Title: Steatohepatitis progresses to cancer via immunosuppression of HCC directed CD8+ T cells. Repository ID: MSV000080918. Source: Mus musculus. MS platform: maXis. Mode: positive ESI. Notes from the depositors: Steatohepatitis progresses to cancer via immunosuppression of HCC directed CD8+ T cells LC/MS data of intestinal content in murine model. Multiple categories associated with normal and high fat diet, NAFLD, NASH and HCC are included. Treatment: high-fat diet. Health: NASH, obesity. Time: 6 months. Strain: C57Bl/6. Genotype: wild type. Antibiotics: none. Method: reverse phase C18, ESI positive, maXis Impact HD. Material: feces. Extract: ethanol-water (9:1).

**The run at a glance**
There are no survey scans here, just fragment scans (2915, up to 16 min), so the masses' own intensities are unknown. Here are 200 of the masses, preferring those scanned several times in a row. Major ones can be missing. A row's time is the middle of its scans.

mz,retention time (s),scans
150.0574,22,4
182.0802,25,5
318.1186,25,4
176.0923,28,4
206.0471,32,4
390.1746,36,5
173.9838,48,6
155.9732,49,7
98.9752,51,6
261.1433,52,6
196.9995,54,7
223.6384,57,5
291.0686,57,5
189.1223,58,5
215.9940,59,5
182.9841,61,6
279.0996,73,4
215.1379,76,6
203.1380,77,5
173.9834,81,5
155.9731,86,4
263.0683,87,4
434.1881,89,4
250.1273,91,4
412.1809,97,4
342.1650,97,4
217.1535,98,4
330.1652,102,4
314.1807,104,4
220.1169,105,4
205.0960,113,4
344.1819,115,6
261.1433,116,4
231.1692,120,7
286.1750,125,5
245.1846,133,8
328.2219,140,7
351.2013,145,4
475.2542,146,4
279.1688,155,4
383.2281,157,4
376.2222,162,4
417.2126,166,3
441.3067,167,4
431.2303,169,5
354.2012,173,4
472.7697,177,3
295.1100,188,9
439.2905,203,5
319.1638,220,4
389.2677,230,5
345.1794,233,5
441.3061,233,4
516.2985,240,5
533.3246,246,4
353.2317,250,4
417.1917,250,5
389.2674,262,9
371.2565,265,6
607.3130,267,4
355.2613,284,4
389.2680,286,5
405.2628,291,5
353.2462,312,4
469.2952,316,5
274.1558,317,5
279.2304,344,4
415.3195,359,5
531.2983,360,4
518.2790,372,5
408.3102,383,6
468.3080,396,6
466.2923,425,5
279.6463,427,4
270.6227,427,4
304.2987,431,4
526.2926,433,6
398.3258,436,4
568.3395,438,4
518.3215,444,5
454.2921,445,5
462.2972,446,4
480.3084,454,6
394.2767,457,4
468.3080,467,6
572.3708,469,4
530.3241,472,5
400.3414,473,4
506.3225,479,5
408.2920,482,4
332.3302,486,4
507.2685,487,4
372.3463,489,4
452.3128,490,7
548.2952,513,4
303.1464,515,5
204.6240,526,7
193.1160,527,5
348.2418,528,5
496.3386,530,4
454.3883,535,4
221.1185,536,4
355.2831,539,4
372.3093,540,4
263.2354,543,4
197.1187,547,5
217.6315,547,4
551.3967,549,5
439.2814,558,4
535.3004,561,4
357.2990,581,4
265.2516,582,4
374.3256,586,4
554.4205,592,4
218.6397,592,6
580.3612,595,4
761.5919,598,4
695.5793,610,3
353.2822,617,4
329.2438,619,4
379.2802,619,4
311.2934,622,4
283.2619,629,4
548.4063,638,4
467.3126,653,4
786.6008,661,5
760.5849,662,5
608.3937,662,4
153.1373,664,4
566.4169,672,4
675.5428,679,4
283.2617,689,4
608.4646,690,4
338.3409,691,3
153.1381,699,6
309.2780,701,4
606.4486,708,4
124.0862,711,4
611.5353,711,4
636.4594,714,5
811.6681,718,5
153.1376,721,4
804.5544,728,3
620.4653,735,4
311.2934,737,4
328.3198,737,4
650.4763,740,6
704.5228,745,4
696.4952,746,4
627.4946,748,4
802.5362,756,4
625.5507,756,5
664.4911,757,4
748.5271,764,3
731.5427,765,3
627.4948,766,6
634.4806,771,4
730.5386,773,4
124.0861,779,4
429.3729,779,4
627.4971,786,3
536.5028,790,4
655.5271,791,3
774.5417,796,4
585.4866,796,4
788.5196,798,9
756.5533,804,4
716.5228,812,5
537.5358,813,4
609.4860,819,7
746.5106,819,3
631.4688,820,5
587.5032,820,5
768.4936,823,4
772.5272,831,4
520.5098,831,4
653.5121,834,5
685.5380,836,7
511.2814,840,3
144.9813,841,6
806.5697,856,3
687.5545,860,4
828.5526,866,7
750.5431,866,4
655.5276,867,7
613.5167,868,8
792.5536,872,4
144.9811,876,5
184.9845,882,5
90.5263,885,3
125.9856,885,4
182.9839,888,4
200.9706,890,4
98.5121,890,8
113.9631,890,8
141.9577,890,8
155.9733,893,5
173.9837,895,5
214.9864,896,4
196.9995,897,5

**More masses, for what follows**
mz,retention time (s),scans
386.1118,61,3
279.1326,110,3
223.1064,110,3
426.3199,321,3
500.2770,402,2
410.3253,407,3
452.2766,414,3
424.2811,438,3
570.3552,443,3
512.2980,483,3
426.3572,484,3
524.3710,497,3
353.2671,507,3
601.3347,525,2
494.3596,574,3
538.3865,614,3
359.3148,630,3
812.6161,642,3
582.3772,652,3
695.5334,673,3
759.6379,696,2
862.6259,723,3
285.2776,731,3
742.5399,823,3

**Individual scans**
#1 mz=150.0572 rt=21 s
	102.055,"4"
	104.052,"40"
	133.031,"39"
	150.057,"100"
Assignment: [M+H]+ of C5H11NO2S: Methionine, CSCCC(N)C(=O)O. Estimated probability 0.91.
Candidates for C5H11NO2S [M+H]+, with the chance of each:
- Methionine, CSCCC(N)C(=O)O: 91%
- not listed: 9%
Fragment ions:
- 150.057 = precursor
- 133.031 = C5H9O2S+ loss of NH3
- 104.052 = C4H10NS+ loss of CH2O2
- 102.055 = C4H8NO2+ loss of CH4S

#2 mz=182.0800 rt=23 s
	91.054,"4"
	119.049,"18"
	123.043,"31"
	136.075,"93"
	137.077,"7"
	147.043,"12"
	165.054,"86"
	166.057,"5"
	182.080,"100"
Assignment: Level 2: Tyrosine | C9H11NO3 | [M+H]+ | NC(Cc1ccc(O)cc1)C(=O)O.
Fragment ions:
- 182.080 = precursor
- 165.054 = C9H9O3+ loss of NH3
- 147.043 = C9H7O2+ loss of H2O + NH3
- 136.075 = C8H10NO+ loss of CH2O2
- 123.043 = C7H7O2+ loss of C2H5NO
- 119.049 = C8H7O+ loss of CH5NO2
- 91.054 = C7H7+ loss of C2H5NO3

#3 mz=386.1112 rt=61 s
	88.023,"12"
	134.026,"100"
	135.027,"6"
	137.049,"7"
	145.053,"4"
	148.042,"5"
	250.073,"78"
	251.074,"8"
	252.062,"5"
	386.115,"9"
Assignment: Likely NC(CCSCC1OC(n2cnc3c(O)ncnc32)C(O)C1O)C(=O)O (C14H19N5O6S, [M+H]+). Estimated probability 0.83.
Candidates for C14H19N5O6S [M+H]+, with the chance of each:
- NC(CCSCC1OC(n2cnc3c(O)ncnc32)C(O)C1O)C(=O)O: 83%
- not listed: 17%
Fragment ions:
- 386.115 = precursor
- 148.042 = C5H10NO2S+
- 145.053 = C4H9N4S+
- 134.026 = C4H8NO2S+
- 88.023 = C3H6NS+

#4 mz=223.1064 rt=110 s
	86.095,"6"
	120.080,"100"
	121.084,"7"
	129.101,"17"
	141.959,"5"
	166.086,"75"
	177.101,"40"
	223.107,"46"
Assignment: Formula C11H14N2O3, ion [M+H]+. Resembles Glycyl-L-phenylalanine (NCC(=O)NC(Cc1ccccc1)C(=O)O) but not peak for peak; possibly an isomer.
Fragment ions:
- 223.107 = precursor
- 177.101 = C10H13N2O+ loss of CH2O2
- 166.086 = C9H12NO2+ loss of C2H3NO
- 120.080 = C8H10N+

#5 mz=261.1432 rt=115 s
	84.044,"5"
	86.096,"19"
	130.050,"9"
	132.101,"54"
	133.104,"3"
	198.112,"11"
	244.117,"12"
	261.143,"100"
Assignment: Putatively gamma-Glutamylleucine (C11H20N2O5, [M+H]+): CC(C)CC(N=C(O)CCC(N)C(=O)O)C(=O)O Regioisomers cannot be ruled out by MS2.
Fragment ions:
- 261.143 = precursor
- 244.117 = C11H18NO5+ loss of NH3
- 198.112 = C10H16NO3+ loss of CH5NO2
- 132.101 = C6H14NO2+
- 130.050 = C5H8NO3+
- 86.096 = C5H12N+
- 84.044 = C4H6NO+

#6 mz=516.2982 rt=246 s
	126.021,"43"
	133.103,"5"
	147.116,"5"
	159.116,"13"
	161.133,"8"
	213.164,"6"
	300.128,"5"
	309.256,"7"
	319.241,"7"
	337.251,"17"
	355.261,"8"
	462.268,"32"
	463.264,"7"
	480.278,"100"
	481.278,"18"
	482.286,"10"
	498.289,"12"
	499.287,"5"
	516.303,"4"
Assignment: C26H45NO7S, [M+H]+: taurohyocholic acid or an isomer (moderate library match). CC(CCC(=O)NCCS(=O)(=O)O)C1CCC2C3C(O)C(O)C4CC(O)CCC4(C)C3CCC12C Could also be Taurocholic acid (CC(CCC(=O)NCCS(=O)(=O)O)C1CCC2C3C(O)CC4CC(O)CCC4(C)C3CC(O)C12C).
Fragment ions:
- 516.303 = precursor
- 498.289 = C26H44NO6S+ loss of H2O
- 480.278 = C26H42NO5S+ loss of 2 H2O
- 462.268 = C26H40NO4S+ loss of 3 H2O
- 355.261 = C24H35O2+
- 337.251 = C24H33O+
- 319.241 = C24H31+
- 126.021 = C2H8NO3S+

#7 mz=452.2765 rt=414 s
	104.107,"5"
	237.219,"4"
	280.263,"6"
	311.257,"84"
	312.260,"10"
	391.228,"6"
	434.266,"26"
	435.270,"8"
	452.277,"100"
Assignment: Level 3: LPE 16:1 | C21H42NO7P | [M+H]+. The chain is known only by its carbons and double bonds.
Fragment ions:
- 452.277 = precursor
- 434.266 = C21H41NO6P+ loss of H2O
- 311.257 = C19H35O3+
- 280.263 = C18H34NO+
- 237.219 = C16H29O+

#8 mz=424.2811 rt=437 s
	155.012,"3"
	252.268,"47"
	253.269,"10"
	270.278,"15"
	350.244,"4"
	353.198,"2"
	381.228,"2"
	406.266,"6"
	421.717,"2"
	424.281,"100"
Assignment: A weak lead: LPE O-15:1, C20H42NO6P, [M+H]+. Estimated probability 0.82.
Fragment ions:
- 424.281 = precursor
- 350.244 = C17H37NO4P+ loss of C3H6O2
- 270.278 = C17H36NO+
- 252.268 = C17H34N+

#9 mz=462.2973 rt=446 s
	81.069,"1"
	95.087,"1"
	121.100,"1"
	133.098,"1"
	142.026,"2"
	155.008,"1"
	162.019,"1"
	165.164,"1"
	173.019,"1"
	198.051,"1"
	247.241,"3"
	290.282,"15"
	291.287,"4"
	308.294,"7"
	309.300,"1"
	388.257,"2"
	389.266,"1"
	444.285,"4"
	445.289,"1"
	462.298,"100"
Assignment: Probably LPE O-18:3, C23H44NO6P, as [M+H]+. Estimated probability 0.87.
Fragment ions:
- 462.298 = precursor
- 444.285 = C23H43NO5P+ loss of H2O
- 388.257 = C20H39NO4P+ loss of C3H6O2
- 308.294 = C20H38NO+
- 290.282 = C20H36N+
- 247.241 = C18H31+
- 198.051 = C5H13NO5P+
- 173.019 = C3H10O6P+
- 165.164 = C12H21+
- 142.026 = C2H9NO4P+
- 121.100 = C9H13+
- 95.087 = C7H11+
- 81.069 = C6H9+

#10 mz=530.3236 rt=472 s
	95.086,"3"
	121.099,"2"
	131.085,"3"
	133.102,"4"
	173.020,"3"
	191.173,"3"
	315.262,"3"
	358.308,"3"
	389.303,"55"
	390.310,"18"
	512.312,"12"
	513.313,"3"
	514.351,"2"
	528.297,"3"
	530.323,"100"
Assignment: Lipid: LPE 22:4 (C27H48NO7P, [M+H]+).
Fragment ions:
- 530.323 = precursor
- 512.312 = C27H47NO6P+ loss of H2O
- 390.310 = C21H45NO3P+
- 389.303 = C25H41O3+
- 358.308 = C24H40NO+
- 173.020 = C3H10O6P+
- 133.102 = C10H13+
- 131.085 = C10H11+
- 121.099 = C9H13+
- 95.086 = C7H11+

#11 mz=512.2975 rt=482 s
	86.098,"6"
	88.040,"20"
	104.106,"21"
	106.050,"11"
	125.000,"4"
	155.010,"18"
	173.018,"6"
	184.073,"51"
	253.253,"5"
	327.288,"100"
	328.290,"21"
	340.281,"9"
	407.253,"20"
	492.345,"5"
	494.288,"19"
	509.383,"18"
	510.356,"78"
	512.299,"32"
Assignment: A weak lead: LPS 17:0, C23H46NO9P, [M+H]+. Estimated probability 0.66.
Fragment ions:
- 512.299 = precursor
- 494.288 = C23H45NO8P+ loss of H2O
- 407.253 = C20H40O6P+
- 340.281 = C20H38NO3+
- 327.288 = C20H39O3+
- 253.253 = C17H33O+
- 184.073 = C5H15NO4P+
- 155.010 = C3H8O5P+
- 125.000 = C2H6O4P+
- 106.050 = C3H8NO3+
- 104.106 = C5H14NO+
- 88.040 = C3H6NO2+

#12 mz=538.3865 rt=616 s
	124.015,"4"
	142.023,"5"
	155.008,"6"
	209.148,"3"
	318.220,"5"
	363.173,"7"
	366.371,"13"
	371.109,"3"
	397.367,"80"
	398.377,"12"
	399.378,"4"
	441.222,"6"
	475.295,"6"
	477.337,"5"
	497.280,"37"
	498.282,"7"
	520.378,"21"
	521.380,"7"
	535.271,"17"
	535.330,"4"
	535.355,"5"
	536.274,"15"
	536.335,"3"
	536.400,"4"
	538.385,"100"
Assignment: Lipid: LPE 22:0 (C27H56NO7P, [M+H]+).
Fragment ions:
- 538.385 = precursor
- 520.378 = C27H55NO6P+ loss of H2O
- 477.337 = C25H50O6P+ loss of C2H7NO
- 397.367 = C25H49O3+
- 366.371 = C24H48NO+
- 318.220 = C16H33NO3P+
- 124.015 = C2H7NO3P+

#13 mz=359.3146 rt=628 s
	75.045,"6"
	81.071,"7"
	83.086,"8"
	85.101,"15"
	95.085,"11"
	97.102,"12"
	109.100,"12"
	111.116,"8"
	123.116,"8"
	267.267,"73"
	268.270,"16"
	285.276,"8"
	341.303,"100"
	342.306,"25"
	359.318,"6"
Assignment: C21H42O4, [M+H]+: MG 18:0 or an isomer (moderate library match).
Fragment ions:
- 359.318 = precursor
- 341.303 = C21H41O3+ loss of H2O
- 285.276 = C18H37O2+ loss of C3H6O2
- 267.267 = C18H35O+ loss of C3H8O3
- 123.116 = C9H15+
- 111.116 = C8H15+
- 109.100 = C8H13+
- 97.102 = C7H13+
- 95.085 = C7H11+
- 85.101 = C6H13+
- 83.086 = C6H11+
- 75.045 = C3H7O2+

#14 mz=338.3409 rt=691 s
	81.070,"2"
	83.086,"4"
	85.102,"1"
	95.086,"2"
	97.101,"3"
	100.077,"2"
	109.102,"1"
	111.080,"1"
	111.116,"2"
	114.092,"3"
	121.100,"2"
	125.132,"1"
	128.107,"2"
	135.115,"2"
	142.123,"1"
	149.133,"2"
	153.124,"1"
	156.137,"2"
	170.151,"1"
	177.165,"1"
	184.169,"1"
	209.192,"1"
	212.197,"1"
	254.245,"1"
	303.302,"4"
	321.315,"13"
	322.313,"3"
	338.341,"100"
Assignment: Level 3: C22H43NO | [M+H]+ | FA 22:1 amide or isomer. Double-bond position and branching are not determined.
Fragment ions:
- 338.341 = precursor
- 321.315 = C22H41O+ loss of NH3
- 303.302 = C22H39+ loss of H2O + NH3
- 254.245 = C16H32NO+ loss of C6H12
- 184.169 = C11H22NO+
- 177.165 = C13H21+
- 156.137 = C9H18NO+
- 149.133 = C11H17+
- 142.123 = C8H16NO+
- 135.115 = C10H15+
- 128.107 = C7H14NO+
- 125.132 = C9H17+
- 121.100 = C9H13+
- 114.092 = C6H12NO+
- 111.116 = C8H15+
- 111.080 = C7H11O+
- 109.102 = C8H13+
- 100.077 = C5H10NO+
- 97.101 = C7H13+
- 95.086 = C7H11+
- 85.102 = C6H13+
- 83.086 = C6H11+
- 81.070 = C6H9+

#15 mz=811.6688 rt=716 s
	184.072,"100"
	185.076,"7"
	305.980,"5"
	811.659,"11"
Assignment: [M+H]+ of SM 42:3;O2, C47H91N2O6P. Estimated probability 0.95.
Fragment ions:
- 811.659 = precursor
- 184.072 = C5H15NO4P+

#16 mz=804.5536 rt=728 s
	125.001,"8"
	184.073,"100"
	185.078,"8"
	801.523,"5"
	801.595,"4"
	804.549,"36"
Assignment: PC 38:7, C46H78NO8P, [M+H]+; phosphatidylcholine by its class-specific fragments.
Fragment ions:
- 804.549 = precursor
- 184.073 = C5H15NO4P+

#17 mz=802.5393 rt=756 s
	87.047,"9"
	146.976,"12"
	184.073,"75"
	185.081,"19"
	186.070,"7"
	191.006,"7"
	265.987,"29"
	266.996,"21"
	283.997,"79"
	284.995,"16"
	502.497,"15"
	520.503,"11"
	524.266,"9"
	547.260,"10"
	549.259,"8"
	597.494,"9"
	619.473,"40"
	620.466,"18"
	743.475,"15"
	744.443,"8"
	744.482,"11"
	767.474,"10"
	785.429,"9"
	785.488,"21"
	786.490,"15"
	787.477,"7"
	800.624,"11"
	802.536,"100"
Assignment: Level 3: PC 38:8 | C46H76NO8P | [M+H]+.
Fragment ions:
- 802.536 = precursor
- 549.259 = C29H42O8P+
- 502.497 = C34H64NO+
- 185.081 = C9H13O4+
- 184.073 = C5H15NO4P+

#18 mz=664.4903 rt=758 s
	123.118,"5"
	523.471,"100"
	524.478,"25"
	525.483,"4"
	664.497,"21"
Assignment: [M+H]+ of PE 30:0, C35H70NO8P (rule-based lipid annotation).
Fragment ions:
- 523.471 = C33H63O4+

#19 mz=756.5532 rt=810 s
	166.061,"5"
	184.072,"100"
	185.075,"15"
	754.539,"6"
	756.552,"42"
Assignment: phosphatidylcholine; PC 34:3; C42H78NO8P; [M+H]+.
Fragment ions:
- 756.552 = precursor
- 184.072 = C5H15NO4P+
- 166.061 = C5H13NO3P+

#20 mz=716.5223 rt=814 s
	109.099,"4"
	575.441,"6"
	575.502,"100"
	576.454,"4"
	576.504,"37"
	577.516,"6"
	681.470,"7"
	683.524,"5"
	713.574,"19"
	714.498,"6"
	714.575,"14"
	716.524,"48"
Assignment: Level 3: PE 34:2 | C39H74NO8P | [M+H]+.
Fragment ions:
- 716.524 = precursor
- 577.516 = C37H69O4+
- 575.502 = C37H67O4+
- 575.441 = C32H64O6P+
- 109.099 = C8H13+

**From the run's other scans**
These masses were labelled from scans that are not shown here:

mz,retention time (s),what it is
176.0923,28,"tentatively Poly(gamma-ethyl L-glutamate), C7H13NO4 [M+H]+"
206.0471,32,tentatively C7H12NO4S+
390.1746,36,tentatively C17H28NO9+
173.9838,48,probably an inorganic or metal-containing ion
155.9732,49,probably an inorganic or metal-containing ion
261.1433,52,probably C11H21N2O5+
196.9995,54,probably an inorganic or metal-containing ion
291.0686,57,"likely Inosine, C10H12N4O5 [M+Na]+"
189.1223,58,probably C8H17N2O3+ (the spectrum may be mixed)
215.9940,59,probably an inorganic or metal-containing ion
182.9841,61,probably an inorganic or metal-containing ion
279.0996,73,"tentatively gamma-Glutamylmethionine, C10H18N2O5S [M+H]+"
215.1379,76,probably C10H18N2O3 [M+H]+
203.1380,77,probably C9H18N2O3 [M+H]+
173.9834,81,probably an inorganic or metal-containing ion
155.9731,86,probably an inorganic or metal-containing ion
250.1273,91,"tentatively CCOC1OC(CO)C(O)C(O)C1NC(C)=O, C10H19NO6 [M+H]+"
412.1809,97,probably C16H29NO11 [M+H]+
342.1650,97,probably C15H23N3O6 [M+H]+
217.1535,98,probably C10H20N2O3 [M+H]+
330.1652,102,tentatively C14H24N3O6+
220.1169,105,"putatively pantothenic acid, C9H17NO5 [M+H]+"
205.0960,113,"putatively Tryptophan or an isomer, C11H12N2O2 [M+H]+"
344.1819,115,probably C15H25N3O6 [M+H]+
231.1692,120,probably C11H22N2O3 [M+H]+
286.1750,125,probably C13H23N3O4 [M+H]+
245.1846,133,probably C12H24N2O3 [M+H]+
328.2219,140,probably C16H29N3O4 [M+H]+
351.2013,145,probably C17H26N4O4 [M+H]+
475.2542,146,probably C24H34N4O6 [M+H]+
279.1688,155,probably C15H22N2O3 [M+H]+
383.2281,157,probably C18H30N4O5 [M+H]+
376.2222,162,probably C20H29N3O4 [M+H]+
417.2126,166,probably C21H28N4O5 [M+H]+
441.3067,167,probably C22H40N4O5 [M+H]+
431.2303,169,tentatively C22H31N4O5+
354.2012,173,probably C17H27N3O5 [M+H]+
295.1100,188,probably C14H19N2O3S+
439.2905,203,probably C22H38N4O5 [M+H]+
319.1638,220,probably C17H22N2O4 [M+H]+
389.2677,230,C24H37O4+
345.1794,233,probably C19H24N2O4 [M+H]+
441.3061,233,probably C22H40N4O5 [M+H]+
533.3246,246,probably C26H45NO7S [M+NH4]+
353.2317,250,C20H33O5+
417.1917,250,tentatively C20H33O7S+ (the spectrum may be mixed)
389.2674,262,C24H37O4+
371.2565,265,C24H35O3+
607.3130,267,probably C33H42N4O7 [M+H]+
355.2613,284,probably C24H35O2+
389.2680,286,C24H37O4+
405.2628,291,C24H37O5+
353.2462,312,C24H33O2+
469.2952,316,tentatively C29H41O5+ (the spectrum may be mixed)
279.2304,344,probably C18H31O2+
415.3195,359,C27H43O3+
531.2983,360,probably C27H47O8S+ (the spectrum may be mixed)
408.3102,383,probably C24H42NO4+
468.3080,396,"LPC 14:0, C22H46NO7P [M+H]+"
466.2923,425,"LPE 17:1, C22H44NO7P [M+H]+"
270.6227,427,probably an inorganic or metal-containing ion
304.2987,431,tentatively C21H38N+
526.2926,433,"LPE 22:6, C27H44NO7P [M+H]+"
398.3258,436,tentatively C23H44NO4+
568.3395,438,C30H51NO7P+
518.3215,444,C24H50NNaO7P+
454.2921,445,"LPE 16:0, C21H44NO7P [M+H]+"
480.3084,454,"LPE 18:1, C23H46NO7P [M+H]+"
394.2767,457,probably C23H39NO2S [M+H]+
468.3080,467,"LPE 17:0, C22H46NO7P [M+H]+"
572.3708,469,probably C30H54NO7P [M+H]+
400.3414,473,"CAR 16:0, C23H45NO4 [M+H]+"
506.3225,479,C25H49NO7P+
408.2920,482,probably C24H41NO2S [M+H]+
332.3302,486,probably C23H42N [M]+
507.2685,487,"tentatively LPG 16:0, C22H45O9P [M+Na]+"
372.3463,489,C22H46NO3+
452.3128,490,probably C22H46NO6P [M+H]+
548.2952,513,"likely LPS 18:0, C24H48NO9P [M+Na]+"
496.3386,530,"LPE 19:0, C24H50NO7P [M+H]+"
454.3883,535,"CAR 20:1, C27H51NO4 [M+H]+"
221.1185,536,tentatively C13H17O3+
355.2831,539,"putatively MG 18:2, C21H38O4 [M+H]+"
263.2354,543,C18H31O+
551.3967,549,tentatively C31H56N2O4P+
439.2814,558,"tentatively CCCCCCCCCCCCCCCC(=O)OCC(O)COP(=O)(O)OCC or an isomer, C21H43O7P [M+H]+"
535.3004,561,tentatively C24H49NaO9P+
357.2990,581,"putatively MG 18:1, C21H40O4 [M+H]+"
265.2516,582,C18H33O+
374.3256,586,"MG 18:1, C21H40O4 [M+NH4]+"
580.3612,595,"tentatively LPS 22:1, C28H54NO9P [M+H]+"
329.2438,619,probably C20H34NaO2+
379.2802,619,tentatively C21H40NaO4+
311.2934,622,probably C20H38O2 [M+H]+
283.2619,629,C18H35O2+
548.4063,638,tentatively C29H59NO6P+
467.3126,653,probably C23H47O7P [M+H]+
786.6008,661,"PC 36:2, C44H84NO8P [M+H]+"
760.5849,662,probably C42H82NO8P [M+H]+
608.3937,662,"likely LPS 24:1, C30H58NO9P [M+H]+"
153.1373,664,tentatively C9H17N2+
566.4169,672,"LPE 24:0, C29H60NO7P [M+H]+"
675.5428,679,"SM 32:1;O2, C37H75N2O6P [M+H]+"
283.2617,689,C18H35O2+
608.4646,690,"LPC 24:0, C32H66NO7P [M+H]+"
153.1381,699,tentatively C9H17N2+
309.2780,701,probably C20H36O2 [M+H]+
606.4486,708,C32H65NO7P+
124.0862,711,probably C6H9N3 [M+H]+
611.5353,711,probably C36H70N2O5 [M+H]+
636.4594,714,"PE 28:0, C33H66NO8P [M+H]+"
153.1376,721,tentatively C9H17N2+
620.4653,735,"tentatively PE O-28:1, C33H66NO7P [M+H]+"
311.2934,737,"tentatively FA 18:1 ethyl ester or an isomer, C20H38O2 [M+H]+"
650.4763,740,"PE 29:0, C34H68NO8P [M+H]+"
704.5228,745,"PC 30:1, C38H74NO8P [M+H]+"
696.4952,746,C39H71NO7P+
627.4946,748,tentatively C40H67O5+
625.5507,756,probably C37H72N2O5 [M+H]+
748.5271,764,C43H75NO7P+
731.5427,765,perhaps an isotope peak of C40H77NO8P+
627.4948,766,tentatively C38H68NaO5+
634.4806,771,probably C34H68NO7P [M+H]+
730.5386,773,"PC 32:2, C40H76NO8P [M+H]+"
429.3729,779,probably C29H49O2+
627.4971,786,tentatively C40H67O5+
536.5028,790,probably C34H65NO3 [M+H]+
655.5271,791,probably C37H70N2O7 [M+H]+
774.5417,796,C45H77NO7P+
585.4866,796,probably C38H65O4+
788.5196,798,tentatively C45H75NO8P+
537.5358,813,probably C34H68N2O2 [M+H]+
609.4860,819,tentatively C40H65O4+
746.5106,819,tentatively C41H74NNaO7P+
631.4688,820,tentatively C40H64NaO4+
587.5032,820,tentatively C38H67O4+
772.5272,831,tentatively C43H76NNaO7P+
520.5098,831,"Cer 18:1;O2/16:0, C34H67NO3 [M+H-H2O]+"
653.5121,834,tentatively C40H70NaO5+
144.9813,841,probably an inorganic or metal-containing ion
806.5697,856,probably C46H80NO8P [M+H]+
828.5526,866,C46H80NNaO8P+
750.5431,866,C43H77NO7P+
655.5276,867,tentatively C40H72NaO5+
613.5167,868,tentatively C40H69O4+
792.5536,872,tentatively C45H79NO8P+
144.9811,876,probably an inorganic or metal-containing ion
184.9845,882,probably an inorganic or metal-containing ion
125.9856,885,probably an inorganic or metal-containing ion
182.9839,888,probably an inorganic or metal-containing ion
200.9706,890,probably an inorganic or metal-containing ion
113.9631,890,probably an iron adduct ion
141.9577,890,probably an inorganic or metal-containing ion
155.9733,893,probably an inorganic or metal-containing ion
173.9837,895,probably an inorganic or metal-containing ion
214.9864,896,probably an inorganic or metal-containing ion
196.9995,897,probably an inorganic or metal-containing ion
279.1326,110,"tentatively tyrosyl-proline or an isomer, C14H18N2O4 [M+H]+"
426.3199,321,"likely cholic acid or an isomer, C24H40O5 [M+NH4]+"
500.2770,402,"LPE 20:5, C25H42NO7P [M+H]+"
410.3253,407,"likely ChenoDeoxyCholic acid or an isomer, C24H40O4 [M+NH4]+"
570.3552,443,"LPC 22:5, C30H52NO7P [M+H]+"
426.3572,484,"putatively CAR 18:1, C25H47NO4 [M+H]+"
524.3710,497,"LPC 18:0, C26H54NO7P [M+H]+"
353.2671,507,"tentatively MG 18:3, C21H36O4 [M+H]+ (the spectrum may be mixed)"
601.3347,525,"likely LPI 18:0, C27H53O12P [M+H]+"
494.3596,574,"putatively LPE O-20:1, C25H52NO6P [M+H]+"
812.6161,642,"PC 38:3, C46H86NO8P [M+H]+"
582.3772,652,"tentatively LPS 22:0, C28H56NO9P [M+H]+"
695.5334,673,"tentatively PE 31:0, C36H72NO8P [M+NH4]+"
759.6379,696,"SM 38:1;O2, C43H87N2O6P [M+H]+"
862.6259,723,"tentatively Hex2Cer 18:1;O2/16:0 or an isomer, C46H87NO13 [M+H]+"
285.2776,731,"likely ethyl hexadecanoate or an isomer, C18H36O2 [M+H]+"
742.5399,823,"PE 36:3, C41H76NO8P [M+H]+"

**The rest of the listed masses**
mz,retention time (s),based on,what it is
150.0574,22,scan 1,"Methionine, C5H11NO2S [M+H]+"
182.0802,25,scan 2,"putatively Tyrosine, C9H11NO3 [M+H]+"
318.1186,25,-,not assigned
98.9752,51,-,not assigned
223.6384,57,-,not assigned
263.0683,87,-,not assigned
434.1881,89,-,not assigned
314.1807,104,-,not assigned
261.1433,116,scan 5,"putatively gamma-Glutamylleucine or an isomer, C11H20N2O5 [M+H]+"
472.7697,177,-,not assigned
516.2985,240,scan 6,"tentatively taurohyocholic acid or an isomer, C26H45NO7S [M+H]+"
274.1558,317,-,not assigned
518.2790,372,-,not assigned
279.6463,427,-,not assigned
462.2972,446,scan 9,"likely LPE O-18:3, C23H44NO6P [M+H]+"
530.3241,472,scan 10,"LPE 22:4, C27H48NO7P [M+H]+"
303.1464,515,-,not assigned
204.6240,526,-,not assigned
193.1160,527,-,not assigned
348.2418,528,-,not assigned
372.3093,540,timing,probably [M+NH4]+ of the molecule that gives 355.2831 (putatively MG 18:2)
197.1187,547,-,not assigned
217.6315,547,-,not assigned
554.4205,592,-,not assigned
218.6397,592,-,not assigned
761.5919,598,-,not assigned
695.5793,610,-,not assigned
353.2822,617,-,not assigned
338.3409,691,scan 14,"tentatively FA 22:1 amide or an isomer, C22H43NO [M+H]+, usually a lab contaminant"
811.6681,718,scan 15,"SM 42:3;O2, C47H91N2O6P [M+H]+"
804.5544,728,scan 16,"PC 38:7, C46H78NO8P [M+H]+"
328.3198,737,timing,probably [M+NH4]+ of the molecule that gives 311.2934 (tentatively FA 18:1 ethyl ester or an isomer)
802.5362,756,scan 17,"PC 38:8, C46H76NO8P [M+H]+"
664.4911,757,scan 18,"PE 30:0, C35H70NO8P [M+H]+"
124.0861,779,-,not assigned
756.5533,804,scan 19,"PC 34:3, C42H78NO8P [M+H]+"
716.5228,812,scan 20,"PE 34:2, C39H74NO8P [M+H]+"
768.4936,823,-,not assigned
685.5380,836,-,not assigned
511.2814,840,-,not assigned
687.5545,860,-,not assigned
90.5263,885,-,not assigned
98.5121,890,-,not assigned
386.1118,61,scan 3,"likely NC(CCSCC1OC(n2cnc3c(O)ncnc32)C(O)C1O)C(=O)O, C14H19N5O6S [M+H]+"
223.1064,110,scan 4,"tentatively Glycyl-L-phenylalanine or an isomer, C11H14N2O3 [M+H]+"
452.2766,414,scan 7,"LPE 16:1, C21H42NO7P [M+H]+"
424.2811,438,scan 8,"tentatively LPE O-15:1, C20H42NO6P [M+H]+"
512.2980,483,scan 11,"tentatively LPS 17:0, C23H46NO9P [M+H]+"
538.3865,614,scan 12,"LPE 22:0, C27H56NO7P [M+H]+"
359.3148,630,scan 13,"tentatively MG 18:0 or an isomer, C21H42O4 [M+H]+"

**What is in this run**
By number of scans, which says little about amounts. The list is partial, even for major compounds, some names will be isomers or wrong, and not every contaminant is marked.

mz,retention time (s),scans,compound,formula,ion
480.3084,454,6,LPE 18:1,C23H46NO7P,[M+H]+
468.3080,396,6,LPC 14:0,C22H46NO7P,[M+H]+
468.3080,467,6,LPE 17:0,C22H46NO7P,[M+H]+
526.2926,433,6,LPE 22:6,C27H44NO7P,[M+H]+
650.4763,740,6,PE 29:0,C34H68NO8P,[M+H]+
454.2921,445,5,LPE 16:0,C21H44NO7P,[M+H]+
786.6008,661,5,PC 36:2,C44H84NO8P,[M+H]+
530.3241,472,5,LPE 22:4,C27H48NO7P,[M+H]+
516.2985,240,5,tentatively taurohyocholic acid or an isomer,C26H45NO7S,[M+H]+
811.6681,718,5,SM 42:3;O2,C47H91N2O6P,[M+H]+
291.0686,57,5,likely Inosine,C10H12N4O5,[M+Na]+
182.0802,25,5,putatively Tyrosine,C9H11NO3,[M+H]+
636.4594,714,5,PE 28:0,C33H66NO8P,[M+H]+
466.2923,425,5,LPE 17:1,C22H44NO7P,[M+H]+
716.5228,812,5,PE 34:2,C39H74NO8P,[M+H]+
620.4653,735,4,tentatively PE O-28:1,C33H66NO7P,[M+H]+
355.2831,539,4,putatively MG 18:2,C21H38O4,[M+H]+
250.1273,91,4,tentatively CCOC1OC(CO)C(O)C(O)C1NC(C)=O,C10H19NO6,[M+H]+
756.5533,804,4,PC 34:3,C42H78NO8P,[M+H]+
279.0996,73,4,tentatively gamma-Glutamylmethionine,C10H18N2O5S,[M+H]+
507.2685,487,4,tentatively LPG 16:0,C22H45O9P,[M+Na]+
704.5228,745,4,PC 30:1,C38H74NO8P,[M+H]+
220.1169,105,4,putatively pantothenic acid,C9H17NO5,[M+H]+
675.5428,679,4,SM 32:1;O2,C37H75N2O6P,[M+H]+
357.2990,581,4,putatively MG 18:1,C21H40O4,[M+H]+
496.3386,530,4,LPE 19:0,C24H50NO7P,[M+H]+
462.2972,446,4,likely LPE O-18:3,C23H44NO6P,[M+H]+
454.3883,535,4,CAR 20:1,C27H51NO4,[M+H]+
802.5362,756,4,PC 38:8,C46H76NO8P,[M+H]+
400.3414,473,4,CAR 16:0,C23H45NO4,[M+H]+
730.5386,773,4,PC 32:2,C40H76NO8P,[M+H]+
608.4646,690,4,LPC 24:0,C32H66NO7P,[M+H]+
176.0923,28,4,tentatively Poly(gamma-ethyl L-glutamate),C7H13NO4,[M+H]+
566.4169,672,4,LPE 24:0,C29H60NO7P,[M+H]+
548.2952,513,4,likely LPS 18:0,C24H48NO9P,[M+Na]+
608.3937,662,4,likely LPS 24:1,C30H58NO9P,[M+H]+
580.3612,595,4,tentatively LPS 22:1,C28H54NO9P,[M+H]+
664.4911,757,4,PE 30:0,C35H70NO8P,[M+H]+
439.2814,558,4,tentatively CCCCCCCCCCCCCCCC(=O)OCC(O)COP(=O)(O)OCC or an isomer,C21H43O7P,[M+H]+
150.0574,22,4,Methionine,C5H11NO2S,[M+H]+
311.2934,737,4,tentatively FA 18:1 ethyl ester or an isomer,C20H38O2,[M+H]+
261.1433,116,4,putatively gamma-Glutamylleucine or an isomer,C11H20N2O5,[M+H]+
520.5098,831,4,Cer 18:1;O2/16:0,C34H67NO3,[M+H-H2O]+
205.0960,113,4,putatively Tryptophan or an isomer,C11H12N2O2,[M+H]+
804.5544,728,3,PC 38:7,C46H78NO8P,[M+H]+
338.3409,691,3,"tentatively FA 22:1 amide or an isomer, usually a lab contaminant",C22H43NO,[M+H]+
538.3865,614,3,LPE 22:0,C27H56NO7P,[M+H]+
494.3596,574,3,putatively LPE O-20:1,C25H52NO6P,[M+H]+
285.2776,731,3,likely ethyl hexadecanoate or an isomer,C18H36O2,[M+H]+
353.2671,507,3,tentatively MG 18:3 (the spectrum may be mixed),C21H36O4,[M+H]+
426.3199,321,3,likely cholic acid or an isomer,C24H40O5,[M+NH4]+
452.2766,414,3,LPE 16:1,C21H42NO7P,[M+H]+
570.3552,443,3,LPC 22:5,C30H52NO7P,[M+H]+
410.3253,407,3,likely ChenoDeoxyCholic acid or an isomer,C24H40O4,[M+NH4]+
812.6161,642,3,PC 38:3,C46H86NO8P,[M+H]+
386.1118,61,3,likely NC(CCSCC1OC(n2cnc3c(O)ncnc32)C(O)C1O)C(=O)O,C14H19N5O6S,[M+H]+
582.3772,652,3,tentatively LPS 22:0,C28H56NO9P,[M+H]+
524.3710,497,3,LPC 18:0,C26H54NO7P,[M+H]+
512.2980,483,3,tentatively LPS 17:0,C23H46NO9P,[M+H]+
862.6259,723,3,tentatively Hex2Cer 18:1;O2/16:0 or an isomer,C46H87NO13,[M+H]+
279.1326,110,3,tentatively tyrosyl-proline or an isomer,C14H18N2O4,[M+H]+
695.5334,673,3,tentatively PE 31:0,C36H72NO8P,[M+NH4]+
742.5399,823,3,PE 36:3,C41H76NO8P,[M+H]+
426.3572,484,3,putatively CAR 18:1,C25H47NO4,[M+H]+
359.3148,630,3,tentatively MG 18:0 or an isomer,C21H42O4,[M+H]+
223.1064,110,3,tentatively Glycyl-L-phenylalanine or an isomer,C11H14N2O3,[M+H]+
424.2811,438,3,tentatively LPE O-15:1,C20H42NO6P,[M+H]+
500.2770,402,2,LPE 20:5,C25H42NO7P,[M+H]+
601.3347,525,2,likely LPI 18:0,C27H53O12P,[M+H]+
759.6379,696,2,SM 38:1;O2,C43H87N2O6P,[M+H]+